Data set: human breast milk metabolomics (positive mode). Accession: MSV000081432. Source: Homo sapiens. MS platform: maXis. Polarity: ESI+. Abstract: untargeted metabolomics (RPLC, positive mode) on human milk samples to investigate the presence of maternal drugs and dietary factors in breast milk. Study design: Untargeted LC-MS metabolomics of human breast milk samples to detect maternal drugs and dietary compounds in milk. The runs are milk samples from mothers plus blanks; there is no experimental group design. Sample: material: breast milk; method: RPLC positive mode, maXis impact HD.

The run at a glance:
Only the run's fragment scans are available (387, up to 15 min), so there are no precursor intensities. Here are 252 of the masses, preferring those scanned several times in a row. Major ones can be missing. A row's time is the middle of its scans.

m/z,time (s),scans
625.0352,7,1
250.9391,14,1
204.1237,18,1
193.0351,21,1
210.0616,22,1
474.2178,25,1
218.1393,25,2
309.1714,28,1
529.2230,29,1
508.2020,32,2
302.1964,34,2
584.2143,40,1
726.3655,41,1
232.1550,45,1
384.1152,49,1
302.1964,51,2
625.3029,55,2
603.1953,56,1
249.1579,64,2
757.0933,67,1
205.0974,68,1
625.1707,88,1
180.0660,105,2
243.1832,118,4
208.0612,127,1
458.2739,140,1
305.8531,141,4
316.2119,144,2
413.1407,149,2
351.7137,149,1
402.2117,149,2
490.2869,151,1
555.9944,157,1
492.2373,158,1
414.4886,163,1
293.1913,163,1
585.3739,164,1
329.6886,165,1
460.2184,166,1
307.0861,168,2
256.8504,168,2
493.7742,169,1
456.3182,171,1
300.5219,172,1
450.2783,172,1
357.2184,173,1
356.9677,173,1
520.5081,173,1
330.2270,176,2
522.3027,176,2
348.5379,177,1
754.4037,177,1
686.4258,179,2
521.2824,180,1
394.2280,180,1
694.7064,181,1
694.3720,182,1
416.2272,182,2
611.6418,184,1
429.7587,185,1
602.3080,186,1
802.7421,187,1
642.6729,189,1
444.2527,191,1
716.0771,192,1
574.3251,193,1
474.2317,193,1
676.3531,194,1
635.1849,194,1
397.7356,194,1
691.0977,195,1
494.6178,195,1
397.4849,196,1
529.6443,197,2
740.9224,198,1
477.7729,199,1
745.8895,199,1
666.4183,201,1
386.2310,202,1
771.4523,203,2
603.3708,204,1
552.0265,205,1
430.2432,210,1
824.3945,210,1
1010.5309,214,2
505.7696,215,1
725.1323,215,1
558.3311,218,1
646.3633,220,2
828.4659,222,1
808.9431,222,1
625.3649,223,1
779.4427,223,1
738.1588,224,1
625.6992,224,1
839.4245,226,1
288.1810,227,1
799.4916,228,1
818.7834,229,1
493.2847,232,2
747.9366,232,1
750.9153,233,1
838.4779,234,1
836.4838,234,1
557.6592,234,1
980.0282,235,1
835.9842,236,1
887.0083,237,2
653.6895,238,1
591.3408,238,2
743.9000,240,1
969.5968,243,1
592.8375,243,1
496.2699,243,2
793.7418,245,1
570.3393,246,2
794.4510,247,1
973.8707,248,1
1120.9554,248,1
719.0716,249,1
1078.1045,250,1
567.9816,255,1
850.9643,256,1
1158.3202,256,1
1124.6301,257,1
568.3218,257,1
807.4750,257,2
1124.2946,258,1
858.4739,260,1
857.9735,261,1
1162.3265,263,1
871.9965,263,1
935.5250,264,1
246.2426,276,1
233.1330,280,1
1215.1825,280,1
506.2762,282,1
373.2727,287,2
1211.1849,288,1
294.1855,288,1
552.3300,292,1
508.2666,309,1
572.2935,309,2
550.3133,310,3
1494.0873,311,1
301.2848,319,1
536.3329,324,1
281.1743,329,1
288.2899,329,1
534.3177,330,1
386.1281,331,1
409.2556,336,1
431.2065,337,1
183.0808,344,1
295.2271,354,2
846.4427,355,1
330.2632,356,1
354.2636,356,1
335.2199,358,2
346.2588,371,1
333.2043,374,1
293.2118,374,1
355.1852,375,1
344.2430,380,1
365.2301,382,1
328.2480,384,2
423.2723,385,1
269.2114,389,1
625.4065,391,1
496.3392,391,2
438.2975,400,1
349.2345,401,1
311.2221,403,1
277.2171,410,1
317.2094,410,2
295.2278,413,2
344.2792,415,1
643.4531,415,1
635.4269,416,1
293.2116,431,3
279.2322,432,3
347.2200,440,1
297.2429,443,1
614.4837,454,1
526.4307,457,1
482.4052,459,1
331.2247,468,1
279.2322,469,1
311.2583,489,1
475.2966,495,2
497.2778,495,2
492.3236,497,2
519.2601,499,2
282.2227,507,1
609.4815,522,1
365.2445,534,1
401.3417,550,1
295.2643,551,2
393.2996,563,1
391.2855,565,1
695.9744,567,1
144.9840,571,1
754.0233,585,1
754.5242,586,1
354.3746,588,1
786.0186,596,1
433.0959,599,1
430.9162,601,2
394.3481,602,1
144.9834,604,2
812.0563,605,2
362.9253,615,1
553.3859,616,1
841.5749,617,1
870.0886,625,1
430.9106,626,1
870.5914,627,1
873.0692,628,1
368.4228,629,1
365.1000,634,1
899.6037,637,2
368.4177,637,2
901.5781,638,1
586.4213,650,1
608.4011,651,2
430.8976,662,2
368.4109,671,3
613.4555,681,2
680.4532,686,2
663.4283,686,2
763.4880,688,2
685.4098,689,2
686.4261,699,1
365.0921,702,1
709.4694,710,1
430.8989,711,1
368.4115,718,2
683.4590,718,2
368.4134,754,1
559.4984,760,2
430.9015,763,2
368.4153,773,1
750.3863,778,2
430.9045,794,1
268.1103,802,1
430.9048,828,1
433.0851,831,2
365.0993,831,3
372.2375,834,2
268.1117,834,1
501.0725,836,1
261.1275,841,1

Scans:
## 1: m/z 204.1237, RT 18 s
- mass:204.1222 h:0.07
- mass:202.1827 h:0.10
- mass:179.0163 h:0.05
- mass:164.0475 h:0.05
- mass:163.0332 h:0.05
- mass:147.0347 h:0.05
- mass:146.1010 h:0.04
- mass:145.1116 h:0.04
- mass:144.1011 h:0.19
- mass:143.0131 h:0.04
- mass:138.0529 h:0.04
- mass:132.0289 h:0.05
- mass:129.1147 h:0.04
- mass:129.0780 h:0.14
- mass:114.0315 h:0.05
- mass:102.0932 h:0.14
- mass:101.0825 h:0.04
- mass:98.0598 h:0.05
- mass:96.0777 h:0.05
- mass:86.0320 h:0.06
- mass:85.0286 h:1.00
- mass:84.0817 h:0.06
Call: Tentatively Acetylcarnitine, CC(=O)OC(CC(=O)O)C[N+](C)(C)C or a related isomer (C9H18NO4, [M]+).
Peaks: 204.1222: C9H18NO4+ precursor; 144.1011: C7H14NO2+ (loss of C2H4O2); 132.0289: C4H6NO4+ (loss of C5H12); 102.0932: C5H12NO+ (loss of C4H6O3); 98.0598: C5H8NO+ (loss of C4H10O3); 85.0286: C4H5O2+ (loss of C5H13NO2); 84.0817: C5H10N+ (loss of C4H8O4)

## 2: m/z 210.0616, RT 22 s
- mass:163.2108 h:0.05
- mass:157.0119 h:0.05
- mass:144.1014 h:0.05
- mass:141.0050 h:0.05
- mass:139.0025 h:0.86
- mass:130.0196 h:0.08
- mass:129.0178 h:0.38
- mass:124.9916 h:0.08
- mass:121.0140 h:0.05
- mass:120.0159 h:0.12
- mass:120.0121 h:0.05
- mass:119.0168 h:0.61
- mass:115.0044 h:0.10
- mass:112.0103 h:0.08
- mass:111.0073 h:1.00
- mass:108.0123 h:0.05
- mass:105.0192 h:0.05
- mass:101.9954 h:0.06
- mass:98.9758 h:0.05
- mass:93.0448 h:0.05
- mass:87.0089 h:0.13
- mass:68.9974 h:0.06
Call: Likely Citric acid, O=C(O)CC(O)(CC(=O)O)C(=O)O (C6H8O7, [M+NH4]+). Likely class: Carboxylic acids and derivatives.
Peaks: 157.0119: C6H5O5+ (loss of 2 H2O + NH3); 129.0178: C5H5O4+; 121.0140: C3H5O5+ (loss of C3H7NO2); 115.0044: C4H3O4+; 111.0073: C5H3O3+; 105.0192: C3H5O4+ (loss of C3H7NO3); 87.0089: C3H3O3+ (loss of C3H9NO4); 68.9974: C3HO2+
Possible structures for C6H8O7 [M+NH4]+ (probability): Citric acid, O=C(O)CC(O)(CC(=O)O)C(=O)O 0.73; something else 0.27

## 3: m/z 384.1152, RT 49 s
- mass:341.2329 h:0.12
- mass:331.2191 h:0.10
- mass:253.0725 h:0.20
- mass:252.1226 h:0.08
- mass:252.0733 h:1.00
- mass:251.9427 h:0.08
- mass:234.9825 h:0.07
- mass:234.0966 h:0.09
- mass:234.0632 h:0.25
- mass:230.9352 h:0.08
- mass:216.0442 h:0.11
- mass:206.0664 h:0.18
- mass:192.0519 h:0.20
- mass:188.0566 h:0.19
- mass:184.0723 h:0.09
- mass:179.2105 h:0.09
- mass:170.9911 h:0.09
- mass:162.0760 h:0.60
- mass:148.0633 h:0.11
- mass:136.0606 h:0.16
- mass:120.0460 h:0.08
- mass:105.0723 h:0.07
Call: Best structure, with high confidence: S-N6-succinyladenosine, O=C(O)CC(Nc1ncnc2c1ncn2C1OC(CO)C(O)C1O)C(=O)O (C14H17N5O8, [M+H]+).
Peaks: 252.0733: C9H10N5O4+ from *n1cnc2c(NC(CC(=O)O)C(=O)O)ncnc21; 162.0760: C6H12NO4+; 120.0460: C7H6NO+
Possible structures for C14H17N5O8 [M+H]+ (probability): S-N6-succinyladenosine, O=C(O)CC(Nc1ncnc2c1ncn2C1OC(CO)C(O)C1O)C(=O)O 0.91; something else 0.09

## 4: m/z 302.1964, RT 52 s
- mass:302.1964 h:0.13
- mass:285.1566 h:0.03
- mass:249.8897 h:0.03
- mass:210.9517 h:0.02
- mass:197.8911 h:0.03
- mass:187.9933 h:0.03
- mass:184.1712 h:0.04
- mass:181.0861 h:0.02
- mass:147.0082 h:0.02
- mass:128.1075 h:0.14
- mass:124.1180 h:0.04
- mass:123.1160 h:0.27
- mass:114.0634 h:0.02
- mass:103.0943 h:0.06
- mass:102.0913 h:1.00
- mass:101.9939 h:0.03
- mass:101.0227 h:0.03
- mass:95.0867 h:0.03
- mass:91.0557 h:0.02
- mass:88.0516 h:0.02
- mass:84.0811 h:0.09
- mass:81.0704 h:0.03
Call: Tentatively CC1(C)CC(OC(=O)CCC(=O)O)CC(C)(C)N1CCO (C15H27NO5, [M+H]+).
Peaks: 302.1964: C15H28NO5+ precursor; 128.1075: C7H14NO+ (loss of C8H14O4); 123.1160: C9H15+ (loss of C6H13NO5); 102.0913: C5H12NO+; 84.0811: C5H10N+
Possible structures for C15H27NO5 [M+H]+ (probability): CC1(C)CC(OC(=O)CCC(=O)O)CC(C)(C)N1CCO 0.62; CC1(C)CC(O)CC(C)(C)N1CCOC(=O)CCC(=O)O 0.05; CCON1C(C)(C)CC(OC(=O)CCC(=O)O)CC1(C)C 0.04; CC(O)N1C(C)(C)CC(OC(=O)CCC(=O)O)CC1(C)C 0.03; something else 0.26

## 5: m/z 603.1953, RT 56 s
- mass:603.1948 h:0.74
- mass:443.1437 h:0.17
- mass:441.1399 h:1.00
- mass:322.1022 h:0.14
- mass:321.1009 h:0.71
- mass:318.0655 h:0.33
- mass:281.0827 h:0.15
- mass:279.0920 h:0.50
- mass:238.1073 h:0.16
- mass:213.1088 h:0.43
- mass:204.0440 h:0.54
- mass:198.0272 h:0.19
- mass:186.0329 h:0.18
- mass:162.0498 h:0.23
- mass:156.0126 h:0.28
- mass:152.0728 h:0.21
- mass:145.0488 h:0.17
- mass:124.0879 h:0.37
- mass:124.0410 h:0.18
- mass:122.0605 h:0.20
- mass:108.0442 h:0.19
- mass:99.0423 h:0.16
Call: Tentatively Cc1cc(C)nc(NS(=O)(=O)c2ccc(NC3OC(CO)C(OC4OC(CO)C(O)C(O)C4O)C(O)C3O)cc2)n1 or a related isomer (C24H34N4O12S, [M+H]+). Likely class: Benzene and substituted derivatives. A better scan would help confirm this.
Peaks: 603.1948: C24H35N4O12S+ precursor; 238.1073: C12H16NO4+; 213.1088: C6H17N2O6+; 145.0488: C6H9O4+; 124.0879: C6H10N3+; 122.0605: C7H8NO+; 108.0442: C6H6NO+

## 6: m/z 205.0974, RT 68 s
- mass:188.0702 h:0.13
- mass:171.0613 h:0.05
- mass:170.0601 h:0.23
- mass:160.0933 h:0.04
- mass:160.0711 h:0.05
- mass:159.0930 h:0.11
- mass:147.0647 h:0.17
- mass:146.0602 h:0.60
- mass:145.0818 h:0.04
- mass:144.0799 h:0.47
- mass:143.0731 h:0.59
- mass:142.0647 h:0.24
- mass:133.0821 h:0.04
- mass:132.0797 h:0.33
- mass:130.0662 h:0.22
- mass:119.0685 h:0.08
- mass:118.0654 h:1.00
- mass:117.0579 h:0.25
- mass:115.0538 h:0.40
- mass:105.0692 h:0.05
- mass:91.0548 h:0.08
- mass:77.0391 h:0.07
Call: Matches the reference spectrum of Tryptophan. Formula C11H12N2O2, ion [M+H]+, structure C(N)(Cc1c[nH]c2ccccc12)C(=O)O. Class: Organoheterocyclic compounds > Indoles and derivatives.
Peaks: 188.0702: C11H10NO2+ (loss of NH3); 170.0601: C11H8NO+ (loss of H2O + NH3); 159.0930: C10H11N2+ tryptophan immonium; 146.0602: C9H8NO+ (loss of C2H5NO); 144.0799: C10H10N+ (loss of CH3NO2); 142.0647: C10H8N+ (loss of CH5NO2); 132.0797: C9H10N+ from *Cc1c[nH]c2ccccc12; 130.0662: C9H8N+ indolylmethyl (quinolinium); 118.0654: C8H8N+ from *c1c[nH]c2ccccc12; 115.0538: C9H7+ (loss of C2H6N2O2); 91.0548: C7H7+ (loss of C4H6N2O2)

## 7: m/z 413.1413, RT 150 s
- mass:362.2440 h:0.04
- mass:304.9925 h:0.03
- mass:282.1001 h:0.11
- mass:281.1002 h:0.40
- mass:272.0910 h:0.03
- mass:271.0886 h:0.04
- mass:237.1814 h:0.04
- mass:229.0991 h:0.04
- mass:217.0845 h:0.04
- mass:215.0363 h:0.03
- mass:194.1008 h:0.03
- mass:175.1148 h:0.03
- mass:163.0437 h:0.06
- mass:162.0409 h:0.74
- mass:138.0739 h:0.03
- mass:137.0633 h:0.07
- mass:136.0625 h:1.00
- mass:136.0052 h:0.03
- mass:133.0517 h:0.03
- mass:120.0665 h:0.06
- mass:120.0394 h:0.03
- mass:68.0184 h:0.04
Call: [M+H]+ of C15H20N6O8. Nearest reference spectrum N6-Threonylcarbamoyladenosine, CC(O)C(NC(=O)Nc1ncnc2c1ncn2C1OC(CO)C(O)C1O)C(=O)O; the fit is partial, so an isomer is as likely. Compound class: Purine nucleosides.
Peaks: 281.1002: C10H13N6O4+ (loss of C5H8O4); 136.0625: C5H6N5+; 120.0665: C4H10NO3+

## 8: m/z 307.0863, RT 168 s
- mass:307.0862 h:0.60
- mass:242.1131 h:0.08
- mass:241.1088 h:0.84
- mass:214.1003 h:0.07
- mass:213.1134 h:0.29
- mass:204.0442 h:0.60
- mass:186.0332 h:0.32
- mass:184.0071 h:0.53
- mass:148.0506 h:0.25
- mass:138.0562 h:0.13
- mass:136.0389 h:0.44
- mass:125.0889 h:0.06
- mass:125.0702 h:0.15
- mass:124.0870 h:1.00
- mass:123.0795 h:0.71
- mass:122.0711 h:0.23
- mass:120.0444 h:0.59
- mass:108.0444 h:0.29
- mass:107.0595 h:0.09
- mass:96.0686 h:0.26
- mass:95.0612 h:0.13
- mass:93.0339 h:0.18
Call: Likely Cc1cc(C)nc(NS(=O)(=O)c2ccc(NC=O)cc2)n1 (C13H14N4O3S, [M+H]+). Likely class: Benzene and substituted derivatives.
Peaks: 307.0862: C13H15N4O3S+ precursor; 241.1088: C13H13N4O+ (loss of H2O2S); 213.1134: C12H13N4+ (loss of CH2O3S); 204.0442: C6H10N3O3S+ (loss of C7H5N); 186.0332: C6H8N3O2S+ from *S(=O)(=O)Nc1nc(C)cc(C)n1; 184.0071: C7H6NO3S+ from *S(=O)(=O)c1ccc(NC=O)cc1; 148.0506: C7H6N3O+ (loss of C6H9NO2S); 138.0562: C7H8NO2+ (loss of C6H7N3OS); 136.0389: C7H6NO2+ (loss of C6H9N3OS); 125.0702: C6H9N2O+ (loss of C7H6N2O2S); 124.0870: C6H10N3+ from *Nc1nc(C)cc(C)n1; 122.0711: C6H8N3+ from *Nc1nc(C)cc(C)n1; 120.0444: C7H6NO+ from *c1ccc(NC=O)cc1; 108.0444: C6H6NO+ (loss of C7H9N3O2S); 107.0595: C6H7N2+ from *c1nc(C)cc(C)n1; 95.0612: C5H7N2+; 93.0339: C6H5O+
Possible structures for C13H14N4O3S [M+H]+ (probability): Cc1cc(C)nc(NS(=O)(=O)c2ccc(NC=O)cc2)n1 0.72; something else 0.28

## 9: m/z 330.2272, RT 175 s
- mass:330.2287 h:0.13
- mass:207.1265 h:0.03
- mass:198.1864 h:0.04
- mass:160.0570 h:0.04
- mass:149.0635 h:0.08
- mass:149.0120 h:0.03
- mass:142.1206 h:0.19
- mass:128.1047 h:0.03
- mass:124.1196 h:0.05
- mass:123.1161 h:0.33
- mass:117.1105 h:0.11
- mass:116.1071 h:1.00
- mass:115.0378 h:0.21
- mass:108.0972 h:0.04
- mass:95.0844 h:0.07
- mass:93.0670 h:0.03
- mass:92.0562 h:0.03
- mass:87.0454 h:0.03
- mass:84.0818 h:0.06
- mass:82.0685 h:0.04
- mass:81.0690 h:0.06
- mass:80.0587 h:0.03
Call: Ion C17H32NO5+, likely [M+H]+ of C17H31NO5; structure open. Likely class: Fatty Acyls.
Peaks: 330.2287: C17H32NO5+ precursor; 198.1864: C12H24NO+ (loss of C5H8O4); 123.1161: C9H15+; 116.1071: C6H14NO+; 115.0378: C5H7O3+; 95.0844: C7H11+; 84.0818: C5H10N+; 81.0690: C6H9+
Possible structures for C17H31NO5 [M+H]+ (probability): COCCN1C(C)(C)CC(OC(=O)CCCC(=O)O)CC1(C)C (in silico) 0.09; COCCN1C(C)(C)CC(OC(=O)CCC(=O)OC)CC1(C)C (in silico) 0.06; something else 0.85

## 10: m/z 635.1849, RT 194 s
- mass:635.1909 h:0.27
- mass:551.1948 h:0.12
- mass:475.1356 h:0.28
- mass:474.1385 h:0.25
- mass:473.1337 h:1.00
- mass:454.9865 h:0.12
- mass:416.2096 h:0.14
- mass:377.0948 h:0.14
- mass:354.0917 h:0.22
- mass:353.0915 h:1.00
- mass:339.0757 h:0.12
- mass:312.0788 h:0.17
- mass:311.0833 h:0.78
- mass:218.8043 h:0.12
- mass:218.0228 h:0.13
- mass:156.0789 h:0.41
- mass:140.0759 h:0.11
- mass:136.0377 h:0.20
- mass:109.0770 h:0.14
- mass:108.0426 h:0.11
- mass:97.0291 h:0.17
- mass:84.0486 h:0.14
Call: Tentatively COc1cc(NS(=O)(=O)c2ccc(NC3OC(CO)C(OC4OC(CO)C(O)C(O)C4O)C(O)C3O)cc2)nc(OC)n1 or a related isomer (C24H34N4O14S, [M+H]+). A better scan would help confirm this.
Peaks: 635.1909: C24H35N4O14S+ precursor; 109.0770: C6H9N2+; 97.0291: C5H5O2+

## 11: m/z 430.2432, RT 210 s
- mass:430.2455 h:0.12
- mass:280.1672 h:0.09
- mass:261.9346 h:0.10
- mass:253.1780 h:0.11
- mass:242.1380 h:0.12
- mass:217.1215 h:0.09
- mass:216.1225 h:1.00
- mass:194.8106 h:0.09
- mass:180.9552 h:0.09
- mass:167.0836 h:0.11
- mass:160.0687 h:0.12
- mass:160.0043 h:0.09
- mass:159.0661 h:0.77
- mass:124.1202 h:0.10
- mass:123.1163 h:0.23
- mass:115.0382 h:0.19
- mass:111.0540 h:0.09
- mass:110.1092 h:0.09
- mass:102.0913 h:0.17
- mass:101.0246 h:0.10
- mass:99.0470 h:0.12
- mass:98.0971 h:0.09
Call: Likely COC(=O)CCC(=O)OCCN1C(C)(C)CC(OC(=O)CCC(=O)OC)CC1(C)C (C21H35NO8, [M+H]+). A better scan would help confirm this.
Peaks: 430.2455: C21H36NO8+ precursor; 253.1780: C15H25O3+ (loss of C6H11NO5); 242.1380: C12H20NO4+ (loss of C9H16O4); 217.1215: C14H17O2+; 216.1225: C10H18NO4+; 159.0661: C7H11O4+ from *CCOC(=O)CCC(=O)OC; 123.1163: C9H15+; 115.0382: C5H7O3+ from *C(=O)CCC(=O)OC; 102.0913: C5H12NO+; 101.0246: C4H5O3+; 98.0971: C6H12N+
Possible structures for C21H35NO8 [M+H]+ (probability): COC(=O)CCC(=O)OCCN1C(C)(C)CC(OC(=O)CCC(=O)OC)CC1(C)C 0.73; something else 0.27

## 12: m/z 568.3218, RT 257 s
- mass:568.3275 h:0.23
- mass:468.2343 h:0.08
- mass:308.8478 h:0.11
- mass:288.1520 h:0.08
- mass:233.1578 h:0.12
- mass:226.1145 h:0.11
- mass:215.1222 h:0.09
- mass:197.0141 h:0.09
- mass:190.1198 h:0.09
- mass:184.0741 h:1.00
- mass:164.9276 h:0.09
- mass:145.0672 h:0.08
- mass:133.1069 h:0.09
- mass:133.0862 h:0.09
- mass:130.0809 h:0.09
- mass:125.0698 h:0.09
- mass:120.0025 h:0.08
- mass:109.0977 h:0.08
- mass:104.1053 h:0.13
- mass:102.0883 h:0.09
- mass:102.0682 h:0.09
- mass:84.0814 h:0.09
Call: A weak lead: PC 18:1;O2, C26H50NO10P, [M+H]+. A better scan would help confirm this.
Peaks: 568.3275: C26H51NO10P+ precursor; 468.2343: C20H39NO9P+ (loss of C6H12O); 184.0741: C5H15NO4P+; 133.0862: C6H13O3+; 84.0814: C5H10N+

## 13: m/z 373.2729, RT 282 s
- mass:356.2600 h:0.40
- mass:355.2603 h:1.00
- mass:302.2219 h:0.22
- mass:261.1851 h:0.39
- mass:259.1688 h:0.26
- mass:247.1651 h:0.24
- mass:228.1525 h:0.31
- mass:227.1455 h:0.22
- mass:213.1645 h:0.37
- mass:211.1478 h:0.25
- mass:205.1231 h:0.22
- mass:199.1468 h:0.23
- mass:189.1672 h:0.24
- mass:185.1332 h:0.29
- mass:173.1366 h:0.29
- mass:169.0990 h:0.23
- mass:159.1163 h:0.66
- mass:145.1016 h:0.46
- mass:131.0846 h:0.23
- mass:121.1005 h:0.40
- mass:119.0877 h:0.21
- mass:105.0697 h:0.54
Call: [M+H-2H2O]+ of C24H40O5: cholic acid, CC(CCC(=O)O)C1CCC2C3C(O)CC4CC(O)CCC4(C)C3CC(O)C12C, or an isomer much like it. Likely class: Steroids and steroid derivatives.
Peaks: 355.2603: C24H35O2+ (loss of H2O); 261.1851: C17H25O2+ (loss of C7H12O); 259.1688: C17H23O2+ (loss of C7H14O); 227.1455: C16H19O+ (loss of C8H18O2); 213.1645: C16H21+ (loss of C8H16O3); 211.1478: C16H19+ (loss of C8H18O3); 205.1231: C13H17O2+ (loss of C11H20O); 199.1468: C15H19+ (loss of C9H18O3); 185.1332: C14H17+ (loss of C10H20O3); 159.1163: C12H15+; 145.1016: C11H13+; 131.0846: C10H11+; 121.1005: C9H13+; 105.0697: C8H9+
Possible structures (probability): cholic acid, CC(CCC(=O)O)C1CCC2C3C(O)CC4CC(O)CCC4(C)C3CC(O)C12C as [M+H-2H2O]+ 0.48; Apocholic acid, CC(CCC(=O)O)C1CCC2=C3CCC4CC(O)CCC4(C)C3CC(O)C21C as [M+H-H2O]+ 0.07; 3a,7a,14a-(OH)3-5b-cholanic acid, CC(CCC(=O)O)C1CCC2(O)C3C(O)CC4CC(O)CCC4(C)C3CCC12C as [M+H-2H2O]+ 0.04; 1,3,12-Trihydroxycholan-24-oic acid, CC(CCC(=O)O)C1CCC2C3CCC4CC(O)CC(O)C4(C)C3CC(O)C12C as [M+H-2H2O]+ 0.04; CC(CCC(=O)O)C1CC2C3C(O)CC4CC(O)CCC4(C)C3CC(O)C2(C)C1 as [M+H-2H2O]+ 0.04; something else 0.33

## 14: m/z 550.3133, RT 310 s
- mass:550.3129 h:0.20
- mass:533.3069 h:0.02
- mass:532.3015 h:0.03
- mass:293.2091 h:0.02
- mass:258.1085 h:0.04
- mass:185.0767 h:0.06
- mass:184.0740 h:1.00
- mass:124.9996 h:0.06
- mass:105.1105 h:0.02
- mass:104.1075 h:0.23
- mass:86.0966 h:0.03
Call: Ion C26H49NO9P+, likely [M+H]+ of C26H48NO9P; structure open. Likely class: Glycerophospholipids.
Peaks: 550.3129: C26H49NO9P+ precursor; 258.1085: C8H21NO6P+; 184.0740: C5H15NO4P+; 124.9996: C2H6O4P+; 104.1075: C5H14NO+

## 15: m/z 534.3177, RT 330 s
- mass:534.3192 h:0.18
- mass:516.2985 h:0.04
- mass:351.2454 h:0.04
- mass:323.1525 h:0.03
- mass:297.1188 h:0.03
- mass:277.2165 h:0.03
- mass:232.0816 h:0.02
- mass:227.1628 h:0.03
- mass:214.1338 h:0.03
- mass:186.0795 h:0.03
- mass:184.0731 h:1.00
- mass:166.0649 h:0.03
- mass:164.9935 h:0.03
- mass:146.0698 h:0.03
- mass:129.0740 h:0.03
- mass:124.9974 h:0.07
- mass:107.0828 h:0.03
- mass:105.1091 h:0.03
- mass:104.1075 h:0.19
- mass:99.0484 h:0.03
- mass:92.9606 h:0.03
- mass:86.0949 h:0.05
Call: A weak lead: PC 18:2, C26H48NO8P, [M+H]+.
Peaks: 534.3192: C26H49NO8P+ precursor; 184.0731: C5H15NO4P+; 104.1075: C5H14NO+

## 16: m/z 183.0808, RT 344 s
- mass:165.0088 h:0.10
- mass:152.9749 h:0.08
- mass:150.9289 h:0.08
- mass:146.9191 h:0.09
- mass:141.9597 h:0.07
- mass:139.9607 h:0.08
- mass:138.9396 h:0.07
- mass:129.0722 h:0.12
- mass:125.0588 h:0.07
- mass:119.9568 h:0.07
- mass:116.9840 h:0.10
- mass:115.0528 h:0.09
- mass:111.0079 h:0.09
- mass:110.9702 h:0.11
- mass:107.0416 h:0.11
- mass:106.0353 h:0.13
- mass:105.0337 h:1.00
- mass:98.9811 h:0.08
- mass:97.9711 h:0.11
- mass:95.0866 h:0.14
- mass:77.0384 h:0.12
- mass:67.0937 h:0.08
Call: Tentatively Benzophenone, O=C(c1ccccc1)c1ccccc1 (C13H10O, [M+H]+). Likely class: Benzene and substituted derivatives.
Peaks: 105.0337: C7H5O+ (loss of C6H6); 77.0384: C6H5+ (loss of C7H6O)
Possible structures for C13H10O [M+H]+ (probability): Benzophenone, O=C(c1ccccc1)c1ccccc1 0.58; 2-(3-phenylpropa-1,2-dienyl)furan, C(=Cc1ccccc1)=Cc1ccco1 0.05; something else 0.37

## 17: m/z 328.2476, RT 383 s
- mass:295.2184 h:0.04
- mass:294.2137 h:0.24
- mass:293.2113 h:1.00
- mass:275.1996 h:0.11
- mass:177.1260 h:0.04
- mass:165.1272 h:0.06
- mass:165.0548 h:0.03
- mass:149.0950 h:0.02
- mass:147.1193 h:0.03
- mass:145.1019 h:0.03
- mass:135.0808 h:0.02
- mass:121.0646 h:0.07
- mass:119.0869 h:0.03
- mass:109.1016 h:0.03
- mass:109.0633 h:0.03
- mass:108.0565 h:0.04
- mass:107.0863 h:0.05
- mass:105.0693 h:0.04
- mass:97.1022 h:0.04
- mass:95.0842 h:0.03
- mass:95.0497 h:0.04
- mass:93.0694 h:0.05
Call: Ion C18H34NO4+, likely [M+NH4]+ of C18H30O4; structure open.
Peaks: 293.2113: C18H29O3+ (loss of H2O + NH3); 275.1996: C18H27O2+ (loss of 2 H2O + NH3); 177.1260: C12H17O+; 165.1272: C11H17O+ (loss of C7H17NO3); 121.0646: C8H9O+; 107.0863: C8H11+; 93.0694: C7H9+

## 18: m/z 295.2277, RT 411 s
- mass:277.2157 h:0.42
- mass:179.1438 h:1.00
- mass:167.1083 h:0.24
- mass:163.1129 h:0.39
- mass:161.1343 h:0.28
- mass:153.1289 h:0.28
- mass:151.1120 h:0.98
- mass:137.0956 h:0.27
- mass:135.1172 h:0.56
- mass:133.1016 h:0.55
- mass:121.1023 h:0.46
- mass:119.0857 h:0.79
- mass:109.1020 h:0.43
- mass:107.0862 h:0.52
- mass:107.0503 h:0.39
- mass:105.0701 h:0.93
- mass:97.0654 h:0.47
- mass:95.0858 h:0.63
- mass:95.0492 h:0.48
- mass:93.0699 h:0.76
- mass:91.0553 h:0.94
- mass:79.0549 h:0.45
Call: Ion C18H31O3+, likely [M+H]+ of C18H30O3; structure open.
Peaks: 277.2157: C18H29O2+ (loss of H2O); 179.1438: C12H19O+ (loss of C6H12O2); 167.1083: C10H15O2+ (loss of C8H16O); 163.1129: C11H15O+ (loss of C7H16O2); 161.1343: C12H17+ (loss of C6H14O3); 153.1289: C10H17O+ (loss of C8H14O2); 151.1120: C10H15O+ (loss of C8H16O2); 137.0956: C9H13O+ (loss of C9H18O2); 135.1172: C10H15+ (loss of C8H16O3); 133.1016: C10H13+ (loss of C8H18O3); 121.1023: C9H13+ (loss of C9H18O3); 119.0857: C9H11+ (loss of C9H20O3); 109.1020: C8H13+ (loss of C10H18O3); 107.0862: C8H11+ (loss of C10H20O3); 107.0503: C7H7O+ (loss of C11H24O2); 105.0701: C8H9+ (loss of C10H22O3); 97.0654: C6H9O+ (loss of C12H22O2); 95.0858: C7H11+; 95.0492: C6H7O+; 93.0699: C7H9+; 91.0553: C7H7+; 79.0549: C6H7+

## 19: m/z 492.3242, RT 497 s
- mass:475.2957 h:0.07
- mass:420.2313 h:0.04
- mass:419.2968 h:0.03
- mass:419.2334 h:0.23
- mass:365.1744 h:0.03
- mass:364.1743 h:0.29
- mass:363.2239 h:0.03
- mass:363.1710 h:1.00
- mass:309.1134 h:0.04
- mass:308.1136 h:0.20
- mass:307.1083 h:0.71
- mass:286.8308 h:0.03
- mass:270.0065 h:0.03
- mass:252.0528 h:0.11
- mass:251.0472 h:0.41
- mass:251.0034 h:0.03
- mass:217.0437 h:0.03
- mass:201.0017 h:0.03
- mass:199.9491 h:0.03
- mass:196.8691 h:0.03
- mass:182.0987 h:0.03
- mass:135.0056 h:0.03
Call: Tentatively bis(2,4-ditert-butylphenyl) hydrogen phosphate, CC(C)(C)c1ccc(OP(=O)(O)Oc2ccc(C(C)(C)C)cc2C(C)(C)C)c(C(C)(C)C)c1 (C28H43O4P, [M+NH4]+). Likely class: Organic phosphoric acids and derivatives.
Peaks: 475.2957: C28H44O4P+ (loss of NH3); 420.2313: C23H35NO4P+ (loss of C5H12); 419.2334: C24H36O4P+ (loss of C4H11N); 363.1710: C20H28O4P+ (loss of C8H19N); 307.1083: C16H20O4P+ (loss of C12H27N)
Possible structures for C28H43O4P [M+NH4]+ (probability): bis(2,4-ditert-butylphenyl) hydrogen phosphate, CC(C)(C)c1ccc(OP(=O)(O)Oc2ccc(C(C)(C)C)cc2C(C)(C)C)c(C(C)(C)C)c1 0.61; bis(2,6-ditert-butylphenyl) hydrogen phosphate, CC(C)(C)c1cccc(C(C)(C)C)c1OP(=O)(O)Oc1c(C(C)(C)C)cccc1C(C)(C)C 0.04; bis(3,5-ditert-butylphenyl) hydrogen phosphate, CC(C)(C)c1cc(OP(=O)(O)Oc2cc(C(C)(C)C)cc(C(C)(C)C)c2)cc(C(C)(C)C)c1 0.03; something else 0.32

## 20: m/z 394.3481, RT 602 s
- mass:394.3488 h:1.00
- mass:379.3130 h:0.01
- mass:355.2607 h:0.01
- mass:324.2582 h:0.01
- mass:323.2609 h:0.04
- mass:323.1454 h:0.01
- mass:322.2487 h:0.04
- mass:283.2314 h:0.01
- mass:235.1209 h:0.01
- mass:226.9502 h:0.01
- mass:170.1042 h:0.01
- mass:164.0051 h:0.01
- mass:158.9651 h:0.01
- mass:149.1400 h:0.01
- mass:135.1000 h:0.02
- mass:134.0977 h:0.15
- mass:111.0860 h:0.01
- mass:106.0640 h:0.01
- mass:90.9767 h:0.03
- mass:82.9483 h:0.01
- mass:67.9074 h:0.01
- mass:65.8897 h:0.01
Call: Tentatively DODPA, CC(C)(C)CC(C)(C)c1ccc(Nc2ccc(C(C)(C)CC(C)(C)C)cc2)cc1 (C28H43N, [M+H]+). Likely class: Benzene and substituted derivatives.
Peaks: 394.3488: C28H44N+ precursor; 134.0977: C9H12N+; 106.0640: C7H8N+
Possible structures for C28H43N [M+H]+ (probability): DODPA, CC(C)(C)CC(C)(C)c1ccc(Nc2ccc(C(C)(C)CC(C)(C)C)cc2)cc1 0.58; CCC(C)CC(C)(C)c1ccc(Nc2ccc(C(C)(C)CC(C)(C)C)cc2)cc1 0.06; something else 0.36

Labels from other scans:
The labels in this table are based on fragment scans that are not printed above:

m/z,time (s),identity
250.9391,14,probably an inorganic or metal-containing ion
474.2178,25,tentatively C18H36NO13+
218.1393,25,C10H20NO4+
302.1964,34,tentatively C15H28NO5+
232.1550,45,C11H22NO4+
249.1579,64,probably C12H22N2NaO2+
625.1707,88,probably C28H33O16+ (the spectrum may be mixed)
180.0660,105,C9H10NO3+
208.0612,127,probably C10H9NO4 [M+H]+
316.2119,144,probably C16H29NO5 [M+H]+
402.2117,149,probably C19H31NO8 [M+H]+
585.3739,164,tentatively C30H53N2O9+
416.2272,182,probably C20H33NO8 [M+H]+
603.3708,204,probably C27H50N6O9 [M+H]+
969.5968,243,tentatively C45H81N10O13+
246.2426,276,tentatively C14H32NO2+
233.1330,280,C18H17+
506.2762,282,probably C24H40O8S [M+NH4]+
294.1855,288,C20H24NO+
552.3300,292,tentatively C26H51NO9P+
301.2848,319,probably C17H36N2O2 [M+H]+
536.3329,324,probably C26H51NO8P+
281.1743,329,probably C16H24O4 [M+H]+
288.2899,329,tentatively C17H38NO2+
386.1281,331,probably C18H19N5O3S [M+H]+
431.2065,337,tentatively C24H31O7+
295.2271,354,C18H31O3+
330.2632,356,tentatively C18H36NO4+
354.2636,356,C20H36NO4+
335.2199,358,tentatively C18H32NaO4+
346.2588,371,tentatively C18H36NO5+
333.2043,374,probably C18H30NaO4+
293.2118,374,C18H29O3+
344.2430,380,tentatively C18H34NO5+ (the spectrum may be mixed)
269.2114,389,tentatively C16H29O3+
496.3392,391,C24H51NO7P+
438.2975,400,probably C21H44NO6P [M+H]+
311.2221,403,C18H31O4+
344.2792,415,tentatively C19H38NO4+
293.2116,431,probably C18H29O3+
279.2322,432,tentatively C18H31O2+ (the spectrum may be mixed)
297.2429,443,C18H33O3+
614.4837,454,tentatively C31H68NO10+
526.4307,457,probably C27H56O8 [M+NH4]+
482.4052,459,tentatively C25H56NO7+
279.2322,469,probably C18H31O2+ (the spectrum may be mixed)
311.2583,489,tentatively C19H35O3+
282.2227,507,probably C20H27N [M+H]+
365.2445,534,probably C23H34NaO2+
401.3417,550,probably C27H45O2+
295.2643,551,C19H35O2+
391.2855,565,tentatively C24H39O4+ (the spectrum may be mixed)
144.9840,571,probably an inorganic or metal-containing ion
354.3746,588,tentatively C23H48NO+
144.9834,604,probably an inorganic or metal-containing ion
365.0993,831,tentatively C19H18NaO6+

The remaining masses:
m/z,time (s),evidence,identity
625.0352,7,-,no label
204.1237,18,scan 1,"tentatively Acetylcarnitine or an isomer, C9H18NO4 [M]+"
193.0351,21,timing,probably [M+H]+ of the molecule that gives 210.0616 (likely Citric acid)
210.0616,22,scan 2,"likely Citric acid, C6H8O7 [M+NH4]+"
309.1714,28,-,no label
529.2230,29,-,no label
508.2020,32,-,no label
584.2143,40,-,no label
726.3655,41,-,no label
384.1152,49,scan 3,"S-N6-succinyladenosine, C14H17N5O8 [M+H]+"
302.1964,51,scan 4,"tentatively CC1(C)CC(OC(=O)CCC(=O)O)CC(C)(C)N1CCO, C15H27NO5 [M+H]+, usually a lab contaminant"
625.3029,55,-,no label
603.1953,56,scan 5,"tentatively Cc1cc(C)nc(NS(=O)(=O)c2ccc(NC3OC(CO)C(OC4OC(CO)C(O)C(O)C4O)C(O)C3O)cc2)n1 or an isomer, C24H34N4O12S [M+H]+"
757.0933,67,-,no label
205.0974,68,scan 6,"putatively Tryptophan, C11H12N2O2 [M+H]+"
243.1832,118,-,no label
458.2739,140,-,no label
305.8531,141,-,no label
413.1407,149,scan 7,"tentatively N6-Threonylcarbamoyladenosine or an isomer, C15H20N6O8 [M+H]+"
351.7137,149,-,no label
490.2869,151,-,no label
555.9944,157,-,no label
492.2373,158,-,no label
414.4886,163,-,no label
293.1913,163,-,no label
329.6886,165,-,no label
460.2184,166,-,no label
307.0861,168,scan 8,"likely Cc1cc(C)nc(NS(=O)(=O)c2ccc(NC=O)cc2)n1, C13H14N4O3S [M+H]+"
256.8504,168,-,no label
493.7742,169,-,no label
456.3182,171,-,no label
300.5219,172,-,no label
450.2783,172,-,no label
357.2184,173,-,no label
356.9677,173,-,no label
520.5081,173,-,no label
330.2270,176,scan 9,probably C17H31NO5 [M+H]+
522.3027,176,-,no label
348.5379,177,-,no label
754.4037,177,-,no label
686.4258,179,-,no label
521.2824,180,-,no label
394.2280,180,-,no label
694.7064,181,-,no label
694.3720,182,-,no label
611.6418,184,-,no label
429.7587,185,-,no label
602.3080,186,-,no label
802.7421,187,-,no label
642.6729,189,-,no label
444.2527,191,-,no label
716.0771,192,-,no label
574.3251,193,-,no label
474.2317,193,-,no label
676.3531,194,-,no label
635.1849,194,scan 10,"tentatively COc1cc(NS(=O)(=O)c2ccc(NC3OC(CO)C(OC4OC(CO)C(O)C(O)C4O)C(O)C3O)cc2)nc(OC)n1 or an isomer, C24H34N4O14S [M+H]+"
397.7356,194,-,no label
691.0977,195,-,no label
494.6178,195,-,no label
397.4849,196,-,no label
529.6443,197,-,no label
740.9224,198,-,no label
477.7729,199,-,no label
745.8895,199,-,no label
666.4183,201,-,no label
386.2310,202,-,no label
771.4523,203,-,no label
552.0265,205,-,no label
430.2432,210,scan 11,"likely COC(=O)CCC(=O)OCCN1C(C)(C)CC(OC(=O)CCC(=O)OC)CC1(C)C, C21H35NO8 [M+H]+, usually a lab contaminant"
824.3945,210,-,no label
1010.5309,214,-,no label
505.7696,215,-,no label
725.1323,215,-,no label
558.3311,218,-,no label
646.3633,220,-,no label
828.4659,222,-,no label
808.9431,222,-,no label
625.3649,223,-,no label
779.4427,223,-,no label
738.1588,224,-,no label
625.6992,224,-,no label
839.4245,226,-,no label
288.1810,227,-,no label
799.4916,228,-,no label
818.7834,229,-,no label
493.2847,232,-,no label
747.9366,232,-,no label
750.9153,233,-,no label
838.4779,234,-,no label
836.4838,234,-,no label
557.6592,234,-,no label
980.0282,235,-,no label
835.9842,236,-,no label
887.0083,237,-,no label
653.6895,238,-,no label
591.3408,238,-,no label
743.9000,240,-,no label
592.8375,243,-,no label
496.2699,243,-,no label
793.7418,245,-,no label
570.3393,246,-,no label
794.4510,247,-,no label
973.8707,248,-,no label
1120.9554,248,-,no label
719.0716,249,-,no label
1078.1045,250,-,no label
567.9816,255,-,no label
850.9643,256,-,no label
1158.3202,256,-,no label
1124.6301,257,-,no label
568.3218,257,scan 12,"tentatively PC 18:1;O2, C26H50NO10P [M+H]+"
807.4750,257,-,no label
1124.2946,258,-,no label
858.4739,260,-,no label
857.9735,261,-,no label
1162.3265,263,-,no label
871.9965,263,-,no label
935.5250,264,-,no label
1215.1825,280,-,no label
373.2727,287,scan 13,"cholic acid or an isomer, C24H40O5 [M+H-2H2O]+"
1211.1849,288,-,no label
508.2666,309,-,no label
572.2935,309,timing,probably [M+Na]+ of the molecule that gives 550.3133 (C26H48NO9P)
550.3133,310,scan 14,probably C26H48NO9P [M+H]+
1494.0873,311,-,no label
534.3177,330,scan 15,"tentatively PC 18:2, C26H48NO8P [M+H]+"
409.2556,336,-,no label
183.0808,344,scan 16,"tentatively Benzophenone, C13H10O [M+H]+, usually a lab contaminant"
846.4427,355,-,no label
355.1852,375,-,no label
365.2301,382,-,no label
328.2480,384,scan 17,probably C18H30O4 [M+NH4]+
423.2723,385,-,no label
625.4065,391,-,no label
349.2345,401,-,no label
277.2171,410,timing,probably [M+H-H2O]+ of the molecule that gives 295.2278 (C18H30O3)
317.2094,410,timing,probably [M+Na]+ of the molecule that gives 295.2278 (C18H30O3)
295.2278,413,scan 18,probably C18H30O3 [M+H]+
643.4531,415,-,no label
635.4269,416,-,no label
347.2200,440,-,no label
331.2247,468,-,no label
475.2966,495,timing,"probably [M+H]+ of the molecule that gives 492.3236 (C28H43O4P), usually a lab contaminant"
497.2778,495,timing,"probably [M+Na]+ of the molecule that gives 492.3236 (C28H43O4P), usually a lab contaminant"
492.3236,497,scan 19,"tentatively bis(2,4-ditert-butylphenyl) hydrogen phosphate, C28H43O4P [M+NH4]+, usually a lab contaminant"
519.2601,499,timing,"probably [M+2Na-H]+ of the molecule that gives 492.3236 (C28H43O4P), usually a lab contaminant"
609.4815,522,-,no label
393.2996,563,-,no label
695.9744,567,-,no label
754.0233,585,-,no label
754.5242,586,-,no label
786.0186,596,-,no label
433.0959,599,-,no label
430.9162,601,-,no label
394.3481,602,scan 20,"tentatively DODPA, C28H43N [M+H]+, usually a lab contaminant"
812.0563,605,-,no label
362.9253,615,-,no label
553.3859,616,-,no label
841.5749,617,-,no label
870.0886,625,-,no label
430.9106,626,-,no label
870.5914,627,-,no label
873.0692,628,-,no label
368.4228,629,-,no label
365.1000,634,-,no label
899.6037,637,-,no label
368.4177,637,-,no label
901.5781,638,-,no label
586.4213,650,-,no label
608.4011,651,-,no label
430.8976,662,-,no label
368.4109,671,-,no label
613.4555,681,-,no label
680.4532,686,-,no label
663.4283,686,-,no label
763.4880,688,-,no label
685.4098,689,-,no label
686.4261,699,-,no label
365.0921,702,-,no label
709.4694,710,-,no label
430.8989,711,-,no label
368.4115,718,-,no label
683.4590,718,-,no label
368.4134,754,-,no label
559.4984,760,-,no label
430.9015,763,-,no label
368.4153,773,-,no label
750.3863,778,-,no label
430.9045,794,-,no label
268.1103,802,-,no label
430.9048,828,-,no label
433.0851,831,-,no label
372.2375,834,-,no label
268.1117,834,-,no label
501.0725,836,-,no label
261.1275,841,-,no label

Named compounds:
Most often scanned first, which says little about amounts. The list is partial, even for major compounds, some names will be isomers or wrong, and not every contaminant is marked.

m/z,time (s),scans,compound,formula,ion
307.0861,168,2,likely Cc1cc(C)nc(NS(=O)(=O)c2ccc(NC=O)cc2)n1,C13H14N4O3S,[M+H]+
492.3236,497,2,"tentatively bis(2,4-ditert-butylphenyl) hydrogen phosphate, usually a lab contaminant",C28H43O4P,[M+NH4]+
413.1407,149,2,tentatively N6-Threonylcarbamoyladenosine or an isomer,C15H20N6O8,[M+H]+
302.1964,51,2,"tentatively CC1(C)CC(OC(=O)CCC(=O)O)CC(C)(C)N1CCO, usually a lab contaminant",C15H27NO5,[M+H]+
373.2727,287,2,cholic acid or an isomer,C24H40O5,[M+H-2H2O]+
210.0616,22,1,likely Citric acid,C6H8O7,[M+NH4]+
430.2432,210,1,"likely COC(=O)CCC(=O)OCCN1C(C)(C)CC(OC(=O)CCC(=O)OC)CC1(C)C, usually a lab contaminant",C21H35NO8,[M+H]+
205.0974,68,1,putatively Tryptophan,C11H12N2O2,[M+H]+
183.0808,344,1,"tentatively Benzophenone, usually a lab contaminant",C13H10O,[M+H]+
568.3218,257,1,tentatively PC 18:1;O2,C26H50NO10P,[M+H]+
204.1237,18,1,tentatively Acetylcarnitine or an isomer,C9H18NO4,[M]+
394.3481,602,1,"tentatively DODPA, usually a lab contaminant",C28H43N,[M+H]+
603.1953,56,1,tentatively Cc1cc(C)nc(NS(=O)(=O)c2ccc(NC3OC(CO)C(OC4OC(CO)C(O)C(O)C4O)C(O)C3O)cc2)n1 or an isomer,C24H34N4O12S,[M+H]+
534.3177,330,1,tentatively PC 18:2,C26H48NO8P,[M+H]+
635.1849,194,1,tentatively COc1cc(NS(=O)(=O)c2ccc(NC3OC(CO)C(OC4OC(CO)C(O)C(O)C4O)C(O)C3O)cc2)nc(OC)n1 or an isomer,C24H34N4O14S,[M+H]+
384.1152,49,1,S-N6-succinyladenosine,C14H17N5O8,[M+H]+